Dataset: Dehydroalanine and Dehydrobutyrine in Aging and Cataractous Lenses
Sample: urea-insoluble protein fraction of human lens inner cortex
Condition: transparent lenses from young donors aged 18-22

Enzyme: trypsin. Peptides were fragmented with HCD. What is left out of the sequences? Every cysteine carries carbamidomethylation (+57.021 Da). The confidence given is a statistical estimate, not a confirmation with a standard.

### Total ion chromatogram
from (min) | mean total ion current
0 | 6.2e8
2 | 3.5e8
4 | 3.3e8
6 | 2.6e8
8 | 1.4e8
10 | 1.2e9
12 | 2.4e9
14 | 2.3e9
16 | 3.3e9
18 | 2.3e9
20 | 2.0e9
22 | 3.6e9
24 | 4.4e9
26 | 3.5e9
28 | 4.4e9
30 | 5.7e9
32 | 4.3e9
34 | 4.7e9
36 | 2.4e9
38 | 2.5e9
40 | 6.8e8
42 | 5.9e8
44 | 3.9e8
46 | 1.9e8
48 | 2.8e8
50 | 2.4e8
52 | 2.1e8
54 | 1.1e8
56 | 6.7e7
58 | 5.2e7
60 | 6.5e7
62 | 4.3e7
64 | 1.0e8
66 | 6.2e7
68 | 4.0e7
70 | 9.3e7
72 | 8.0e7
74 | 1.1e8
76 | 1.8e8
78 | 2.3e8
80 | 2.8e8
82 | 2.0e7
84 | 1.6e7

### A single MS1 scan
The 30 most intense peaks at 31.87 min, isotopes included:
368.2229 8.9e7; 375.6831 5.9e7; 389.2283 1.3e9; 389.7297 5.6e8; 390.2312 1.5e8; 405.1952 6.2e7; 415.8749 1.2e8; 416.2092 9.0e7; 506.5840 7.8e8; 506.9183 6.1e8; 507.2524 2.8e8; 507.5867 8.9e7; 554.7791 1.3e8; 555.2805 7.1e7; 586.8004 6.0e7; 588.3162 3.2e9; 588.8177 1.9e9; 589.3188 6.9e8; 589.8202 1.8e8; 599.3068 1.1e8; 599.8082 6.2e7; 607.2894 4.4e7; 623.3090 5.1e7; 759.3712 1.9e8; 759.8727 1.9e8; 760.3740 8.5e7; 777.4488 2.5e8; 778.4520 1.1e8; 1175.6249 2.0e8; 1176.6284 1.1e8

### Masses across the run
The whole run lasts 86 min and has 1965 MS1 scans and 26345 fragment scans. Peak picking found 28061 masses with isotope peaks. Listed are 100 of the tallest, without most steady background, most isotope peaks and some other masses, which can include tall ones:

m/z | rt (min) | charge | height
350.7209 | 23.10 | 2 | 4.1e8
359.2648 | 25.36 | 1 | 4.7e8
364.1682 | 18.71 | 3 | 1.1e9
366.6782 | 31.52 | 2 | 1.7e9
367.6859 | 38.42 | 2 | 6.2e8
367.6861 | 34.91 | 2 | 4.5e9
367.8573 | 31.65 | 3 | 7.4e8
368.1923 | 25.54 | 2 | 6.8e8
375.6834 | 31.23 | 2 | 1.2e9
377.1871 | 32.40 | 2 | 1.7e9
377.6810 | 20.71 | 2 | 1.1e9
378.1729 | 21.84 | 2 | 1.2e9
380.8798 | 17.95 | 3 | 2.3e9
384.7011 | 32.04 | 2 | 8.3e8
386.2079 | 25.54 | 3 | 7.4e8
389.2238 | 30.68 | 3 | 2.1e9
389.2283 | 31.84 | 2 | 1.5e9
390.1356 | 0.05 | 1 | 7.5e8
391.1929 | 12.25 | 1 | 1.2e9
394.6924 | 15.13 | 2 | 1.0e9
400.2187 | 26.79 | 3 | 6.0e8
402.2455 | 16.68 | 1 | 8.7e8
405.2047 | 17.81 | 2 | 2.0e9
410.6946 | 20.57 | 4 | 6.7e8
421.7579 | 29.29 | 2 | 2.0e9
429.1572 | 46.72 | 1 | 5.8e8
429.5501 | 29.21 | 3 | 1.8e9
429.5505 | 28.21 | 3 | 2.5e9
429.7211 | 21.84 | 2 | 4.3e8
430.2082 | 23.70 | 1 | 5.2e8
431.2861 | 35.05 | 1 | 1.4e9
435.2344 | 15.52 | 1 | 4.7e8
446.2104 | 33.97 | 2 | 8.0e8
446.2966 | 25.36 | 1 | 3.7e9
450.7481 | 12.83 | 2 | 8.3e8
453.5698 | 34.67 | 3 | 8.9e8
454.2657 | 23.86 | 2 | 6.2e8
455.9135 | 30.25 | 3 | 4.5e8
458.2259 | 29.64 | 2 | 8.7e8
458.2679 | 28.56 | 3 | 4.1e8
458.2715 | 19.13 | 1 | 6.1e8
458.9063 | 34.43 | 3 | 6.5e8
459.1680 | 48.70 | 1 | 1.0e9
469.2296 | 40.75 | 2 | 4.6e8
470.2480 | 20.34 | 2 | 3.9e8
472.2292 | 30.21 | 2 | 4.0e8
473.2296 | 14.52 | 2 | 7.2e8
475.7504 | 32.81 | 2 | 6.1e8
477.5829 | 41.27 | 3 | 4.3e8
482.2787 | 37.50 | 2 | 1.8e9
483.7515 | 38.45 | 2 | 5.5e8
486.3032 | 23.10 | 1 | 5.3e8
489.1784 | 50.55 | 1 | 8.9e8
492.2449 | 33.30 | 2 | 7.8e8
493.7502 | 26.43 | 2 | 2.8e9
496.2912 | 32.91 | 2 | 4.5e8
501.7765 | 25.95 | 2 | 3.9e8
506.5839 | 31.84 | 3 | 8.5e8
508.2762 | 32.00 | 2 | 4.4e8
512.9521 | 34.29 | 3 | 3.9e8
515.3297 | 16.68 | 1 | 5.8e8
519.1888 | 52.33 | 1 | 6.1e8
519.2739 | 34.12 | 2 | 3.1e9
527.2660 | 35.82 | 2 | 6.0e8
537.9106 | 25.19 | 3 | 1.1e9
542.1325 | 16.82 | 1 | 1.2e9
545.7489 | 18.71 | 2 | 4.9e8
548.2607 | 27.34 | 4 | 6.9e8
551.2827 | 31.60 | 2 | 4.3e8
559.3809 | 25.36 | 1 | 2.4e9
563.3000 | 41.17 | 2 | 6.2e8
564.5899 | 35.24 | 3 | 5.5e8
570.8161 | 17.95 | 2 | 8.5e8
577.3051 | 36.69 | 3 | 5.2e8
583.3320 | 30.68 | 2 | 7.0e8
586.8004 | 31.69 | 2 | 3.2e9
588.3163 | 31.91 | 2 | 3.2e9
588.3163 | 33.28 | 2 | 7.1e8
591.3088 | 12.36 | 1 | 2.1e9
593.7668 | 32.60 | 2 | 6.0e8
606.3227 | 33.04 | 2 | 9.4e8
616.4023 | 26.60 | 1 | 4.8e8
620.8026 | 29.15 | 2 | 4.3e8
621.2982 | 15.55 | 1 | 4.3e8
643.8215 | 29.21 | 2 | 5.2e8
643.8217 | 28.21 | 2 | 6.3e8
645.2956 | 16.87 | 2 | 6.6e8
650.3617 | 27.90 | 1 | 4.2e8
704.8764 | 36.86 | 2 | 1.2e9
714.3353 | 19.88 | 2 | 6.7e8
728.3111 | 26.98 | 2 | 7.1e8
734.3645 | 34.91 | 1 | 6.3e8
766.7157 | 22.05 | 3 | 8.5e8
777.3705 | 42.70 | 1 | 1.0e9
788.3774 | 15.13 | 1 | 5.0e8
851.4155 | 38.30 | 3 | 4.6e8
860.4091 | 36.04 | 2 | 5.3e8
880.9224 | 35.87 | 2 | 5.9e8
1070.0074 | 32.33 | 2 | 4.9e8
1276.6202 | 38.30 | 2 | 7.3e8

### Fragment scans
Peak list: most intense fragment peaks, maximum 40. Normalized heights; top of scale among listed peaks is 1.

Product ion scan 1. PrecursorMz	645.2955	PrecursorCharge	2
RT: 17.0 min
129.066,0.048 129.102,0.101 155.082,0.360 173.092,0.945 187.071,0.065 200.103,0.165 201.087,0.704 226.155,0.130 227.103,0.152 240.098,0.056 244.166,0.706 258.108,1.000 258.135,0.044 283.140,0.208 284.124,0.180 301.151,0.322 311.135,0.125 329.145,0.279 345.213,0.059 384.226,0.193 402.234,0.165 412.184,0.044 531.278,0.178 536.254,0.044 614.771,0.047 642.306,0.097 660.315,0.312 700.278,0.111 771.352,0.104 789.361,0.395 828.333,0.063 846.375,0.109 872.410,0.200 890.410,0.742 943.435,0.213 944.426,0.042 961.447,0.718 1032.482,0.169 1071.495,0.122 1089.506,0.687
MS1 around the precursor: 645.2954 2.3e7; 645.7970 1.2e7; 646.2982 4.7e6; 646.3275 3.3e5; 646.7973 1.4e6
Ranking: {"AEGAATEEEGTPK": "99%"}
What each peak is:
mz,ion
129.07,int. GA
129.10,y1-H2O
173.09,a2
187.07,int. EG
200.10,int. GAA
201.09,b2
226.16,y2-H2O
240.10,b3-H2O
244.17,y2
258.11,b3
301.15,a4
311.14,b4-H2O
329.15,b4
345.21,y3
384.23,y4-H2O
402.23,y4
531.28,y5
536.25,y11-H2O++
642.31,y6-H2O
660.32,y6
771.35,y7-H2O
789.36,y7
890.41,y8
943.44,y9-H2O
944.43,y9-NH3
961.45,y9
1032.48,y10
1071.50,y11-H2O
1089.51,y11

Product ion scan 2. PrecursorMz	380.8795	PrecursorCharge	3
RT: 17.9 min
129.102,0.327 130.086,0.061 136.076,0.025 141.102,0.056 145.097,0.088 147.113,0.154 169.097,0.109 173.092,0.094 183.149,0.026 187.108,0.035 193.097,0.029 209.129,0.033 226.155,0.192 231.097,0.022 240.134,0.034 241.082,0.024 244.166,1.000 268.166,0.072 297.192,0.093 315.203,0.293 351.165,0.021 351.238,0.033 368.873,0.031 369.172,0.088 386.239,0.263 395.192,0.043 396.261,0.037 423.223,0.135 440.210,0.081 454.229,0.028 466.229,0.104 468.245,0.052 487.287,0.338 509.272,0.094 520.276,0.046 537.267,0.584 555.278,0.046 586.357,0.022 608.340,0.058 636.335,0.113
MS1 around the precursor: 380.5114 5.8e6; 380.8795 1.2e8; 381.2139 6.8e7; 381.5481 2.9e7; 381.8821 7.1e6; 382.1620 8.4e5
Ranking: {"EEKPAVTAAPK": "99%"}
What each peak is:
mz,ion
129.10,y1-H2O
130.09,y1-NH3
141.10,int. PA-CO
145.10,int. TA-CO
147.11,y1
169.10,int. PA
173.09,int. TA
226.16,y2-H2O
231.10,a2
240.13,int. AAP
241.08,b2-H2O
244.17,y2
268.17,int. PAV
297.19,y3-H2O
315.20,y3
386.24,y4
396.26,int. KPAV
466.23,b4-H2O
487.29,y5
537.27,b5-H2O
555.28,b5
586.36,y6
636.34,b6-H2O

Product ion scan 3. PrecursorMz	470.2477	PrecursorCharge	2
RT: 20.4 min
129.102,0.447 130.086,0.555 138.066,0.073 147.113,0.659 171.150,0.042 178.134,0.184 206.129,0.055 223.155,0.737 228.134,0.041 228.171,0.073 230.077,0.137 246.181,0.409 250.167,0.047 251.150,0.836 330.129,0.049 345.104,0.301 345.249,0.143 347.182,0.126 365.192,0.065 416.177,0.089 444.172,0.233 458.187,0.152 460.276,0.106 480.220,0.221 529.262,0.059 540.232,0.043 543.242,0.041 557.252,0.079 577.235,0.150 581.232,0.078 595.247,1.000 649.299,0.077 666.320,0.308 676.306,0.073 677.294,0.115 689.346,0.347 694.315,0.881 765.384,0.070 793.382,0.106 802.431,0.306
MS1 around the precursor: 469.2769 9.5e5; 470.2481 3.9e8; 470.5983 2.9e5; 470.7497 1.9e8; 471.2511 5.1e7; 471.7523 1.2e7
Ranking: {"HLNDDVVK": "99%"}
What each peak is:
mz,ion
129.10,y1-H2O
130.09,y1-NH3
147.11,y1
223.16,a2
228.13,int. LN
228.17,y2-H2O
230.08,int. ND
246.18,y2
251.15,b2
330.13,int. DDV
345.10,int. NDD
345.25,y3
347.18,b3-H2O
365.19,b3
444.17,int. NDDV
458.19,int. LNDD
460.28,y4
480.22,b4
577.24,b5-H2O
595.25,b5
666.32,a6
676.31,b6-H2O
677.29,b6-NH3
689.35,y6
694.32,b6
765.38,a7
793.38,b7
802.43,y7

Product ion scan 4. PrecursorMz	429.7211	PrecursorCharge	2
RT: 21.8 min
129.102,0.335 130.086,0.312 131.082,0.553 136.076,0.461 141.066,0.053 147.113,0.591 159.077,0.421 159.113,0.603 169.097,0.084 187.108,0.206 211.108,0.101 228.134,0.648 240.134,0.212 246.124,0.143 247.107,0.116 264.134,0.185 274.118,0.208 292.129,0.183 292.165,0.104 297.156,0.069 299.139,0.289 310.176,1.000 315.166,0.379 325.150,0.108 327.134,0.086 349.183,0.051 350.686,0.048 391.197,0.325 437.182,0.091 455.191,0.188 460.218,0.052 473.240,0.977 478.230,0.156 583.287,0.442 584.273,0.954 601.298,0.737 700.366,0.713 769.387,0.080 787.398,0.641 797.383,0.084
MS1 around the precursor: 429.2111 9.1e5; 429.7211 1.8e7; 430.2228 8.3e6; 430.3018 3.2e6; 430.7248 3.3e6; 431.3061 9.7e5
Ranking: {"ASVQYYK": "99%"}
What each peak is:
mz,ion
129.10,y1-H2O
130.09,y1-NH3
131.08,a2
136.08,imm. Y
141.07,b2-H2O
147.11,y1
159.08,b2
159.11,int. SV-CO
169.10,int. SV-H2O
187.11,int. SV
228.13,int. VQ
240.13,b3-H2O
264.13,int. QY-CO
292.13,int. QY
292.17,y2-H2O
297.16,int. SVQ-H2O
299.14,int. YY-CO
310.18,y2
315.17,int. SVQ
327.13,int. YY
350.69,y5++
391.20,int. VQY
455.19,int. QYY
473.24,y3
478.23,int. SVQY
583.29,y4-H2O
584.27,y4-NH3
601.30,y4
700.37,y5
769.39,y6-H2O
787.40,y6

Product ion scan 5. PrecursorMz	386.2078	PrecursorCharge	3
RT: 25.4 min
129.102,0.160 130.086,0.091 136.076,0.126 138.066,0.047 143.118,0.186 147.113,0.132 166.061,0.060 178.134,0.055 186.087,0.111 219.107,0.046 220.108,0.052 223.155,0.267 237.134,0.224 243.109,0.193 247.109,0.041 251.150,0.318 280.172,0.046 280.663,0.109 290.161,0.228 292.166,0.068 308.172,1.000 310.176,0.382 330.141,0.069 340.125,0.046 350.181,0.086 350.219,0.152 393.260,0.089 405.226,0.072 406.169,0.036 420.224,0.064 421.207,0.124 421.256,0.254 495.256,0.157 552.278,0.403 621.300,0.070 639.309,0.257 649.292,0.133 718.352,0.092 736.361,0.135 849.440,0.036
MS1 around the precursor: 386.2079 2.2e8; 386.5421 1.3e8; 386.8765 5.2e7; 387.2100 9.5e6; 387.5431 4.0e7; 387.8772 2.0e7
Ranking: {"AVHLPSGGQYK": "99%"}
What each peak is:
mz,ion
129.10,y1-H2O
130.09,y1-NH3
136.08,imm. Y
143.12,a2
147.11,y1
186.09,int. GQ
223.16,int. HL-CO
237.13,int. VH
243.11,int. GGQ
251.15,int. HL
290.16,b3-H2O
292.17,y2-H2O
308.17,b3
310.18,y2
330.14,int. SGGQ
350.22,int. VHL
393.26,a4
406.17,int. GGQY
420.22,y3-H2O
421.21,y3-NH3
421.26,b4
495.26,y4
552.28,y5
621.30,y6-H2O
639.31,y6
718.35,y7-H2O
736.36,y7
849.44,y8

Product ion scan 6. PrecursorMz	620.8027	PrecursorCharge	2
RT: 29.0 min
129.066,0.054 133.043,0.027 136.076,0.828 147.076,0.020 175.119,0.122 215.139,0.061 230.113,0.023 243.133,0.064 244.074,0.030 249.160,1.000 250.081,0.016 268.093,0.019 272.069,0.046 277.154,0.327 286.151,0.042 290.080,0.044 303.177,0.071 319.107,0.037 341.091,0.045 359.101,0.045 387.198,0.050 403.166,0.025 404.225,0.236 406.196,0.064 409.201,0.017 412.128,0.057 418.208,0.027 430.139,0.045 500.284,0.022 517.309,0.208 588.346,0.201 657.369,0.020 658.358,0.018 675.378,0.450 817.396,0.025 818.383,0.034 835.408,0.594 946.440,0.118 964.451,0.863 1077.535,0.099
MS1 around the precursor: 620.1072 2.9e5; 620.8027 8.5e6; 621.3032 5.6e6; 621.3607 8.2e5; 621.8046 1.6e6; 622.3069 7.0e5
Ranking: {"YLECSALTQR": "99%"}
What each peak is:
mz,ion
133.04,imm. C(cam)
136.08,imm. Y
175.12,y1
215.14,int. LT
230.11,int. TQ
243.13,int. LE
249.16,a2
272.07,int. EC-H2O
277.15,b2
286.15,y2-NH3
290.08,int. EC
303.18,y2
319.11,int. CSA
387.20,y3-NH3
403.17,int. LEC
404.23,y3
406.20,b3
409.20,y7-H2O++
418.21,y7++
500.28,y4-NH3
517.31,y4
588.35,y5
657.37,y6-H2O
658.36,y6-NH3
675.38,y6
817.40,y7-H2O
818.38,y7-NH3
835.41,y7
946.44,y8-H2O
964.45,y8
1077.54,y9

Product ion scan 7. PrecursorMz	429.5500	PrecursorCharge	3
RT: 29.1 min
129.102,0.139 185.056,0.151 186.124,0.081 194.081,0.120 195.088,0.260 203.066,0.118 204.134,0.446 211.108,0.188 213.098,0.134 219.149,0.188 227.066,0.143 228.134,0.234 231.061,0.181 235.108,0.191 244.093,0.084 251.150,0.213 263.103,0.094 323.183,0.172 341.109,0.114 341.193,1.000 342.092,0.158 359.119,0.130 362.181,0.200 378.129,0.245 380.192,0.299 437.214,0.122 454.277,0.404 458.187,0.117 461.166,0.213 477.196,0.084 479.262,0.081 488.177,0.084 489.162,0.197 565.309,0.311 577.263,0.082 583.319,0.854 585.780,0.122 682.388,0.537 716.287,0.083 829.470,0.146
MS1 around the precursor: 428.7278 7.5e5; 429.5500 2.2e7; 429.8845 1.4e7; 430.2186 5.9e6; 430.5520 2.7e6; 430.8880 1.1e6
Ranking: {"VQDDFVEIHGK": "99%"}
What each peak is:
mz,ion
129.10,y1-H2O
186.12,y2-H2O
195.09,int. HG
203.07,int. DD-CO
204.13,y2
211.11,b2-NH3
228.13,b2
231.06,int. DD
235.11,int. DF-CO
244.09,int. QD
251.15,int. IH
263.10,int. DF
323.18,y3-H2O
341.19,y3
359.12,int. QDD
362.18,int. EIH-H2O
378.13,int. DDF
380.19,int. EIH
437.21,int. EIHG
454.28,y4
458.19,b4
477.20,int. DDFV
479.26,int. VEIH
565.31,y5-H2O
583.32,y5
585.78,y10-NH3++
682.39,y6

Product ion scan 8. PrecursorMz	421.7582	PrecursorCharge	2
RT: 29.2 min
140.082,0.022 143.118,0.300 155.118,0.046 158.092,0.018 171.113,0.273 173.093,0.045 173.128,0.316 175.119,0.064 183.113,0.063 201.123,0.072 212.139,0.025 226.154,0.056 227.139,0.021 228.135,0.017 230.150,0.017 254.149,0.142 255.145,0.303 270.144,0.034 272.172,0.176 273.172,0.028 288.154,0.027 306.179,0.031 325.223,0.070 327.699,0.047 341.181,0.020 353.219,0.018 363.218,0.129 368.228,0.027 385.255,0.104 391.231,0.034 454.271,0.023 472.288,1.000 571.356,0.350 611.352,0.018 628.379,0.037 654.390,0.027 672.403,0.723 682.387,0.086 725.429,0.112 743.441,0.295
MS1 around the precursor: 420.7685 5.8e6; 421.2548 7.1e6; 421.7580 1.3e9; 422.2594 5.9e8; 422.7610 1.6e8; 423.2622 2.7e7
Ranking: {"VATVSLPR": "99%"}
What each peak is:
mz,ion
143.12,a2
158.09,y1-NH3
171.11,b2
173.09,int. AT
173.13,int. TV-CO
175.12,y1
183.11,int. TV-H2O
201.12,int. TV
228.14,y4-NH3++
254.15,b3-H2O
255.15,y2-NH3
270.14,int. TVS-H2O
272.17,y2
288.15,int. TVS
327.70,y6-H2O++
353.22,b4-H2O
363.22,y7-H2O++
368.23,y3-NH3
385.26,y3
472.29,y4
654.39,y6-H2O
672.40,y6
725.43,y7-H2O
743.44,y7

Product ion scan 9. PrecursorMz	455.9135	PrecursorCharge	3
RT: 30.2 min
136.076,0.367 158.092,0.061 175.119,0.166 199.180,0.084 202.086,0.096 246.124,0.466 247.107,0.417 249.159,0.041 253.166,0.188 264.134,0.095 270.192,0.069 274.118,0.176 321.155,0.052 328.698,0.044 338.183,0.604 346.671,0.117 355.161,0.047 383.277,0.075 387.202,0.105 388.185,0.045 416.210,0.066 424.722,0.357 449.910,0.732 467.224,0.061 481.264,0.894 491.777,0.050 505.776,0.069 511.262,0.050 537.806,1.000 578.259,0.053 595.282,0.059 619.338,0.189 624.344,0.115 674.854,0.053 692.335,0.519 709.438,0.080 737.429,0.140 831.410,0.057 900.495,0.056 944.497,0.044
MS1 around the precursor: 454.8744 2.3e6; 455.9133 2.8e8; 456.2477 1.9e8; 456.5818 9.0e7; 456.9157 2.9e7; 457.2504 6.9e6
Ranking: {"QYLLRPQEYR": "99%"}
What each peak is:
mz,ion
136.08,imm. Y
158.09,y1-NH3
175.12,y1
264.13,a2
270.19,int. LR
274.12,b2-H2O
321.16,y2-NH3
328.70,b5-H2O++
338.18,y2
346.67,y5++
355.16,int. PQE
383.28,int. LLR
387.20,b3-H2O
388.19,b3-NH3
416.21,y6-NH3++
424.72,y6++
449.91,precursor-H2O+++
467.22,y3
481.26,y7++
505.78,b8-H2O++
511.26,int. RPQE
537.81,y8++
578.26,y4-NH3
595.28,y4
619.34,y9++
692.34,y5
831.41,y6-NH3
944.50,y7-NH3

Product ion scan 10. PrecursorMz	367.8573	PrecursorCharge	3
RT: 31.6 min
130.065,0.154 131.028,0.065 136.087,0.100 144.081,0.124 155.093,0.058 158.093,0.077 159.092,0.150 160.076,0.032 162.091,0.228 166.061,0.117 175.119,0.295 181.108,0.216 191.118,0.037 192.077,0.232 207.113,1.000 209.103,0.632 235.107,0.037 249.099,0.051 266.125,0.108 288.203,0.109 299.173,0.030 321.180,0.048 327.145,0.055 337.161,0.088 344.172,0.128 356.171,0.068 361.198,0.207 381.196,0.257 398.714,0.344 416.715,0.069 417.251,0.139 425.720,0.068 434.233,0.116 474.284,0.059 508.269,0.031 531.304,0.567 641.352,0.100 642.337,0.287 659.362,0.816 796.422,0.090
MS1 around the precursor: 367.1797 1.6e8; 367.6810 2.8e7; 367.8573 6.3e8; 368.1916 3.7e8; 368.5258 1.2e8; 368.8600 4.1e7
Ranking: {"SFAHQGLWR": "99%"}
What each peak is:
mz,ion
158.09,y1-NH3
159.09,imm. W
175.12,y1
181.11,int. AH-CO
207.11,a2
209.10,int. AH
235.11,b2
266.13,int. HQ
299.17,int. QGL
337.16,int. AHQ
344.17,y2-NH3
356.17,int. FAH
361.20,y2
398.71,y6++
425.72,y7-NH3++
434.23,y7++
474.28,y3
531.30,y4
642.34,y5-NH3
659.36,y5
796.42,y6

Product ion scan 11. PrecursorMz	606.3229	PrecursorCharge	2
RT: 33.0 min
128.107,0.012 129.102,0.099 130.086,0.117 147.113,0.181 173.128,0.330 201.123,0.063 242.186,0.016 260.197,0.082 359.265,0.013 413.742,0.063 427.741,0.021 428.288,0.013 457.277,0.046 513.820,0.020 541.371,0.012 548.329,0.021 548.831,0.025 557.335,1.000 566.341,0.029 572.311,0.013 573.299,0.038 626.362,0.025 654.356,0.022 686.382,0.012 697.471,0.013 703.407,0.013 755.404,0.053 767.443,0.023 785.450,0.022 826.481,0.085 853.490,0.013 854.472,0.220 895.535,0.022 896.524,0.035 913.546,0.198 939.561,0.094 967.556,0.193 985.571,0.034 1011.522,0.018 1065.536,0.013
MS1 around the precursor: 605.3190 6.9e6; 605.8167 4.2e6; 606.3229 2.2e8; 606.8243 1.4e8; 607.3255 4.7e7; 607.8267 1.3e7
Ranking: {"SISERLS[Phospho]VLK": "99%"}
What each peak is:
mz,ion
129.10,y1-H2O
130.09,y1-NH3
147.11,y1
173.13,a2
201.12,b2
242.19,y2-H2O
260.20,y2
359.27,y3
427.74,b8-H3PO4++
428.29,y4-H3PO4
457.28,y8-H3PO4++
513.82,y9-H3PO4++
541.37,y5-H3PO4
557.34,precursor-H3PO4++
573.30,b5
686.38,b6
697.47,y6-H3PO4
755.40,b7-H3PO4
854.47,b8-H3PO4
913.55,y8-H3PO4
967.56,b9-H3PO4
1011.52,y8
1065.54,b9

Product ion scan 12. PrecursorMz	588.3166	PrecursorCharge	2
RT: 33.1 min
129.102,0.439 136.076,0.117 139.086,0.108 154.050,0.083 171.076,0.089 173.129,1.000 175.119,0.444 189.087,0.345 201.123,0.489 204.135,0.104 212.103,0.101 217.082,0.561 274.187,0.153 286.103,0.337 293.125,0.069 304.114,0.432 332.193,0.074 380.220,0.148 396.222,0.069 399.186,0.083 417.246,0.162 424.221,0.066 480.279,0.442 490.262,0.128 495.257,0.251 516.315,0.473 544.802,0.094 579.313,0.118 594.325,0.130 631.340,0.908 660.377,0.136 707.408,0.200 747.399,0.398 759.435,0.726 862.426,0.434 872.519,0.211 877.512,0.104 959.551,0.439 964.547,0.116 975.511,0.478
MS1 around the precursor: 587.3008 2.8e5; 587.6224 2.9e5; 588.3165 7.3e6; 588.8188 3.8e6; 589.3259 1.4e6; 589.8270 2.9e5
Ranking: {"SESLKDVLER": "99%"}
What each peak is:
mz,ion
173.13,int. SL-CO
175.12,y1
189.09,a2
201.12,int. SL
217.08,b2
286.10,b3-H2O
304.11,b3
380.22,y6++
399.19,b4-H2O
417.25,y3
480.28,y8++
516.32,y4
544.80,y9++
579.31,precursor-H2O++
631.34,y5
759.44,y6
872.52,y7
959.55,y8

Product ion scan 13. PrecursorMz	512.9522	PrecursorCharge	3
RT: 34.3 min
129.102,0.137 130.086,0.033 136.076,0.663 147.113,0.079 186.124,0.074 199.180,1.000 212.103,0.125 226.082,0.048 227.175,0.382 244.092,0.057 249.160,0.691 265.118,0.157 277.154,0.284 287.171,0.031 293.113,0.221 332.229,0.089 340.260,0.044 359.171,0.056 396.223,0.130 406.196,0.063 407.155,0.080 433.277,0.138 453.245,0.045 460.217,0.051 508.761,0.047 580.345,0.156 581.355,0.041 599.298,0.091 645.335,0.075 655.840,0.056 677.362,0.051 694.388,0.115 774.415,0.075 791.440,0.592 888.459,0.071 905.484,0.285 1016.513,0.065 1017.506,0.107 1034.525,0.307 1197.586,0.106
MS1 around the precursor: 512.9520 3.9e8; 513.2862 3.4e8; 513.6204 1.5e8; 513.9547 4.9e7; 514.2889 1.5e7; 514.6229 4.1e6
Ranking: {"IILYENPNFTGKK": "99%"}
What each peak is:
mz,ion
129.10,y1-H2O
130.09,y1-NH3
136.08,imm. Y
147.11,y1
186.12,int. GK
199.18,a2
212.10,int. NP
226.08,int. EN-H2O
227.18,b2
244.09,int. EN
249.16,int. LY-CO
265.12,int. YE-CO
277.15,int. LY
287.17,int. TGK
293.11,int. YE
332.23,y3
340.26,b3
359.17,int. PNF
396.22,y7++
406.20,int. LYE
407.16,int. YEN
433.28,y4
453.25,y8++
460.22,int. PNFT
508.76,y9-H2O++
580.35,y5
599.30,y10++
645.34,int. PNFTGK
655.84,y11++
677.36,y6-NH3
694.39,y6
774.42,y7-NH3
791.44,y7
888.46,y8-NH3
905.48,y8
1016.51,y9-H2O
1017.51,y9-NH3
1034.53,y9
1197.59,y10

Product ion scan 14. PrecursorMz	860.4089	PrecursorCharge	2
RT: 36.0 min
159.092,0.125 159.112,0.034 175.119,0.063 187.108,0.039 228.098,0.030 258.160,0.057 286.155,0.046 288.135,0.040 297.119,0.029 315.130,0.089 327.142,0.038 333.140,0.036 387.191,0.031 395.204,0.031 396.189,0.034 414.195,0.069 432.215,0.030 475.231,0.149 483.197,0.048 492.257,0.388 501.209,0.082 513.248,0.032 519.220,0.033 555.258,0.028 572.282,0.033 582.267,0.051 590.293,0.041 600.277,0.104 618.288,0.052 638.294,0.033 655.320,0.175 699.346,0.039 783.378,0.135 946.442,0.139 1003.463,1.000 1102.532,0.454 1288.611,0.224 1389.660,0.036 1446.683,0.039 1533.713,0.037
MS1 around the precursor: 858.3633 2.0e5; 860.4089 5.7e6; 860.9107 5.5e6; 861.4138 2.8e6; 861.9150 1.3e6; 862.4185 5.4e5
Ranking: {"VSSGTWVGYQYPGYR": "99%"}
What each peak is:
mz,ion
159.09,imm. W
159.11,a2
175.12,y1
187.11,b2
258.16,int. WV-CO
286.16,int. WV
288.14,int. TW
333.14,int. SSGT
395.20,y3
414.20,b5-H2O
475.23,y4-NH3
492.26,y4
590.29,a6
600.28,b6-H2O
618.29,b6
638.29,y5-NH3
655.32,y5
699.35,b7-H2O
783.38,y6
946.44,y7
1003.46,y8
1102.53,y9
1288.61,y10
1389.66,y11
1446.68,y12
1533.71,y13

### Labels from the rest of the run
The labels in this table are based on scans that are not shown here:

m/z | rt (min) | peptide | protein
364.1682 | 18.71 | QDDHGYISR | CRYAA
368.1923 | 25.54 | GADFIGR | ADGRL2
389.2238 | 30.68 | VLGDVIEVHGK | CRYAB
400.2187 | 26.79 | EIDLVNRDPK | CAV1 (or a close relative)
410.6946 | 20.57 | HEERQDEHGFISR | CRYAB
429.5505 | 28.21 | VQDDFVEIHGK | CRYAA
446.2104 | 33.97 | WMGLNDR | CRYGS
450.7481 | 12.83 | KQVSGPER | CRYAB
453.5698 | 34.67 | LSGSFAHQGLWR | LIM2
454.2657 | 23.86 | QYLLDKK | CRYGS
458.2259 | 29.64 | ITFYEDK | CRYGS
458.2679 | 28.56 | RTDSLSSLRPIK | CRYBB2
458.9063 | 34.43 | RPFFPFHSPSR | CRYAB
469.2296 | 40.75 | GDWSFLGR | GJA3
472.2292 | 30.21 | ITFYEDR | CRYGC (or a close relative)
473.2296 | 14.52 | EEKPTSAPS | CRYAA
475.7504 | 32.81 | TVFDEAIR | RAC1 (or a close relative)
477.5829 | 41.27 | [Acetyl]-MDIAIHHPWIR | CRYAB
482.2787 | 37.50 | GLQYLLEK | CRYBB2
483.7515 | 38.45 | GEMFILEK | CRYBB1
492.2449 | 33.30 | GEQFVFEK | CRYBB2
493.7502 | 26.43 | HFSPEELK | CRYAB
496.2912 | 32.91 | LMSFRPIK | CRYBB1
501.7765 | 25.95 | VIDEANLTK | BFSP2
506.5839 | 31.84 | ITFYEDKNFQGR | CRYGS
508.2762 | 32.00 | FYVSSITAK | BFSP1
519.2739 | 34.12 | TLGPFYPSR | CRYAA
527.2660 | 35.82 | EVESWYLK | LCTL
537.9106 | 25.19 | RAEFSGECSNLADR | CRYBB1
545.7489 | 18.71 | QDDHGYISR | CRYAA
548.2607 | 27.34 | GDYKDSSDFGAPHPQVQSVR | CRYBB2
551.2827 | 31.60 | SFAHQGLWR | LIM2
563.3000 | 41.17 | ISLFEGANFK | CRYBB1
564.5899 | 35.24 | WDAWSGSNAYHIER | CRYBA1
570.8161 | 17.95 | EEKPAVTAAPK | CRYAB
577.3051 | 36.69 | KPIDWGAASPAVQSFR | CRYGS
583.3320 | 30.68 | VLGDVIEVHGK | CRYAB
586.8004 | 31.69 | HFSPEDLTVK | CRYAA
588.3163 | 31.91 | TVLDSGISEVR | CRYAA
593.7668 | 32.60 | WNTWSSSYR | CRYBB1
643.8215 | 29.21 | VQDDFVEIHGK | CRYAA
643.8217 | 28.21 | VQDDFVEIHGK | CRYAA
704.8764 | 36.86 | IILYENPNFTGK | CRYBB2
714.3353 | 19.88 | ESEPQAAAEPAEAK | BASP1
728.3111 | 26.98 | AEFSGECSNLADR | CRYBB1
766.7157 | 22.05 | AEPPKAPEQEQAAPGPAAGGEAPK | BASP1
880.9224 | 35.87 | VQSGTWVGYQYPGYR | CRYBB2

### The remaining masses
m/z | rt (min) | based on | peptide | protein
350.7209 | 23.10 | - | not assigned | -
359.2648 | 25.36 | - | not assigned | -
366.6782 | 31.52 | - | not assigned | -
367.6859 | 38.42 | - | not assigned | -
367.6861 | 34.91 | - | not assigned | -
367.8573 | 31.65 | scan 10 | SFAHQGLWR | LIM2
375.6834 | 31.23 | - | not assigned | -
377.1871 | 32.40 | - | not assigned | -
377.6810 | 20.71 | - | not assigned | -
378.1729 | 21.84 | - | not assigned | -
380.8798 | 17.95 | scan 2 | EEKPAVTAAPK | CRYAB
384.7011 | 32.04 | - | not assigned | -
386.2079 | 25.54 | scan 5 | AVHLPSGGQYK | CRYGS
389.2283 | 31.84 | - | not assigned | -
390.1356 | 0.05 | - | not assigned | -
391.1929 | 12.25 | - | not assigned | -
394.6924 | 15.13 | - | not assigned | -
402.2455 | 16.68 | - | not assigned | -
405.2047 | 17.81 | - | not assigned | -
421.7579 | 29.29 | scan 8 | VATVSLPR | Trypsin (P00761) of Sus scrofa, a contaminant
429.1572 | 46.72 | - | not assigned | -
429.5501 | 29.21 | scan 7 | VQDDFVEIHGK | CRYAA
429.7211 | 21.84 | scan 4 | ASVQYYK | LCTL
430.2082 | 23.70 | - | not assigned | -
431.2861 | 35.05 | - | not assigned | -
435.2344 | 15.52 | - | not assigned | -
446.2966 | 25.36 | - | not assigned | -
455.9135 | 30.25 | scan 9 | QYLLRPQEYR | CRYGC
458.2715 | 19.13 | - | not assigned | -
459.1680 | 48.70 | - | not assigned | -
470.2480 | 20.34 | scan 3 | HLNDDVVK | CAV1
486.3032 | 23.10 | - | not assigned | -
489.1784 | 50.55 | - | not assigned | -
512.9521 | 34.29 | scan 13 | IILYENPNFTGKK | CRYBB2
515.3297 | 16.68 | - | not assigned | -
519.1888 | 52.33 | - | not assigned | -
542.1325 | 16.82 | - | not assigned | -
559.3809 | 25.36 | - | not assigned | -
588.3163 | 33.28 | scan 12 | SESLKDVLER | BPGM
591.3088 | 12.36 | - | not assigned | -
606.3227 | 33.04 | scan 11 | SISERLS[Phospho]VLK | MIP
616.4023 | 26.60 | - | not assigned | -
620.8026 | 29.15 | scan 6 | YLECSALTQR | RAC1 (or a close relative)
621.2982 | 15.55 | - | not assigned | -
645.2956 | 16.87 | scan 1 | AEGAATEEEGTPK | BASP1
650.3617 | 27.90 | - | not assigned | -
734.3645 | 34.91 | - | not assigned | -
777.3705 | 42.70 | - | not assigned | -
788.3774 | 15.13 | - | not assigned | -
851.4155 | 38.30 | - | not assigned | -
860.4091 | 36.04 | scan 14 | VSSGTWVGYQYPGYR | CRYBB1
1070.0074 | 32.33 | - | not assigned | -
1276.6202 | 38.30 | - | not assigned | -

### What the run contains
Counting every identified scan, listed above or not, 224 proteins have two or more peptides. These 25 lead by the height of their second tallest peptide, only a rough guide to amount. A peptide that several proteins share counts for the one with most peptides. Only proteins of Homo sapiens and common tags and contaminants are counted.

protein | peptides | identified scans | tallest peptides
Alpha-crystallin A chain (CRYAA, P02489) | 43 | 331 | 3.2e9 3.2e9 3.1e9
Alpha-crystallin B chain (CRYAB, P02511) | 45 | 341 | 2.8e9 2.3e9 2.1e9
Beta-crystallin B2 (CRYBB2, P43320) | 40 | 260 | 1.8e9 1.2e9 7.8e8
Beta-crystallin A3 (CRYBA1, P05813) | 25 | 141 | 1.6e9 9.8e8 5.5e8
Gamma-crystallin S (CRYGS, P22914) | 26 | 137 | 8.7e8 8.5e8 8.0e8
Lens fiber membrane intrinsic protein (LIM2, P55344) | 11 | 67 | 8.9e8 7.4e8 1.6e8
Beta-crystallin B1 (CRYBB1, P53674) | 45 | 304 | 1.1e9 7.1e8 6.2e8
Brain acid soluble protein 1 (BASP1, P80723) | 55 | 359 | 8.5e8 6.7e8 6.6e8
Lactase-like protein (LCTL, Q6UWM7) | 42 | 171 | 6.0e8 4.3e8 3.4e8
Ras-related C3 botulinum toxin substrate 1 (RAC1, P63000) | 11 | 57 | 6.1e8 4.3e8 3.0e8
Gamma-crystallin C (CRYGC, P07315) | 17 | 62 | 4.5e8 4.0e8 2.6e8
Caveolin-1 (CAV1, Q03135) | 11 | 47 | 6.0e8 3.9e8 1.8e8
Gap junction alpha-3 protein (GJA3, Q9Y6H8) | 15 | 62 | 4.6e8 3.4e8 2.0e8
Lens fiber major intrinsic protein (MIP, P30301) | 8 | 19 | 9.4e8 3.0e8 2.4e7
Carbonic anhydrase 14 (CA14, Q9ULX7) | 12 | 50 | 3.6e8 2.7e8 2.5e8
Gap junction alpha-8 protein (GJA8, P48165) | 26 | 85 | 2.8e8 2.6e8 1.7e8
Aldehyde dehydrogenase 1A1 (ALDH1A1, P00352) | 41 | 105 | 2.9e8 2.4e8 1.9e8
Phakinin (BFSP2, Q13515) | 37 | 102 | 3.9e8 2.3e8 1.6e8
Beta-crystallin A4 (CRYBA4, P53673) | 19 | 81 | 3.9e8 2.3e8 1.5e8
Filensin (BFSP1, Q12934) | 43 | 149 | 4.4e8 2.2e8 1.7e8
Keratin, type II cytoskeletal 1 (KRT1, P04264), a common contaminant | 42 | 100 | 1.7e8 1.5e8 1.4e8
Protein 4.1 (EPB41, P11171) | 20 | 51 | 1.3e8 1.3e8 9.7e7
Aquaporin-5 (AQP5, P55064) | 3 | 17 | 1.4e8 1.3e8 2.1e7
Keratin, type I cytoskeletal 10 (KRT10, P13645), a common contaminant | 27 | 51 | 1.4e8 1.2e8 7.4e7
Trypsin (P00761, Sus scrofa), a common contaminant | 5 | 22 | 2.0e9 1.2e8 5.7e6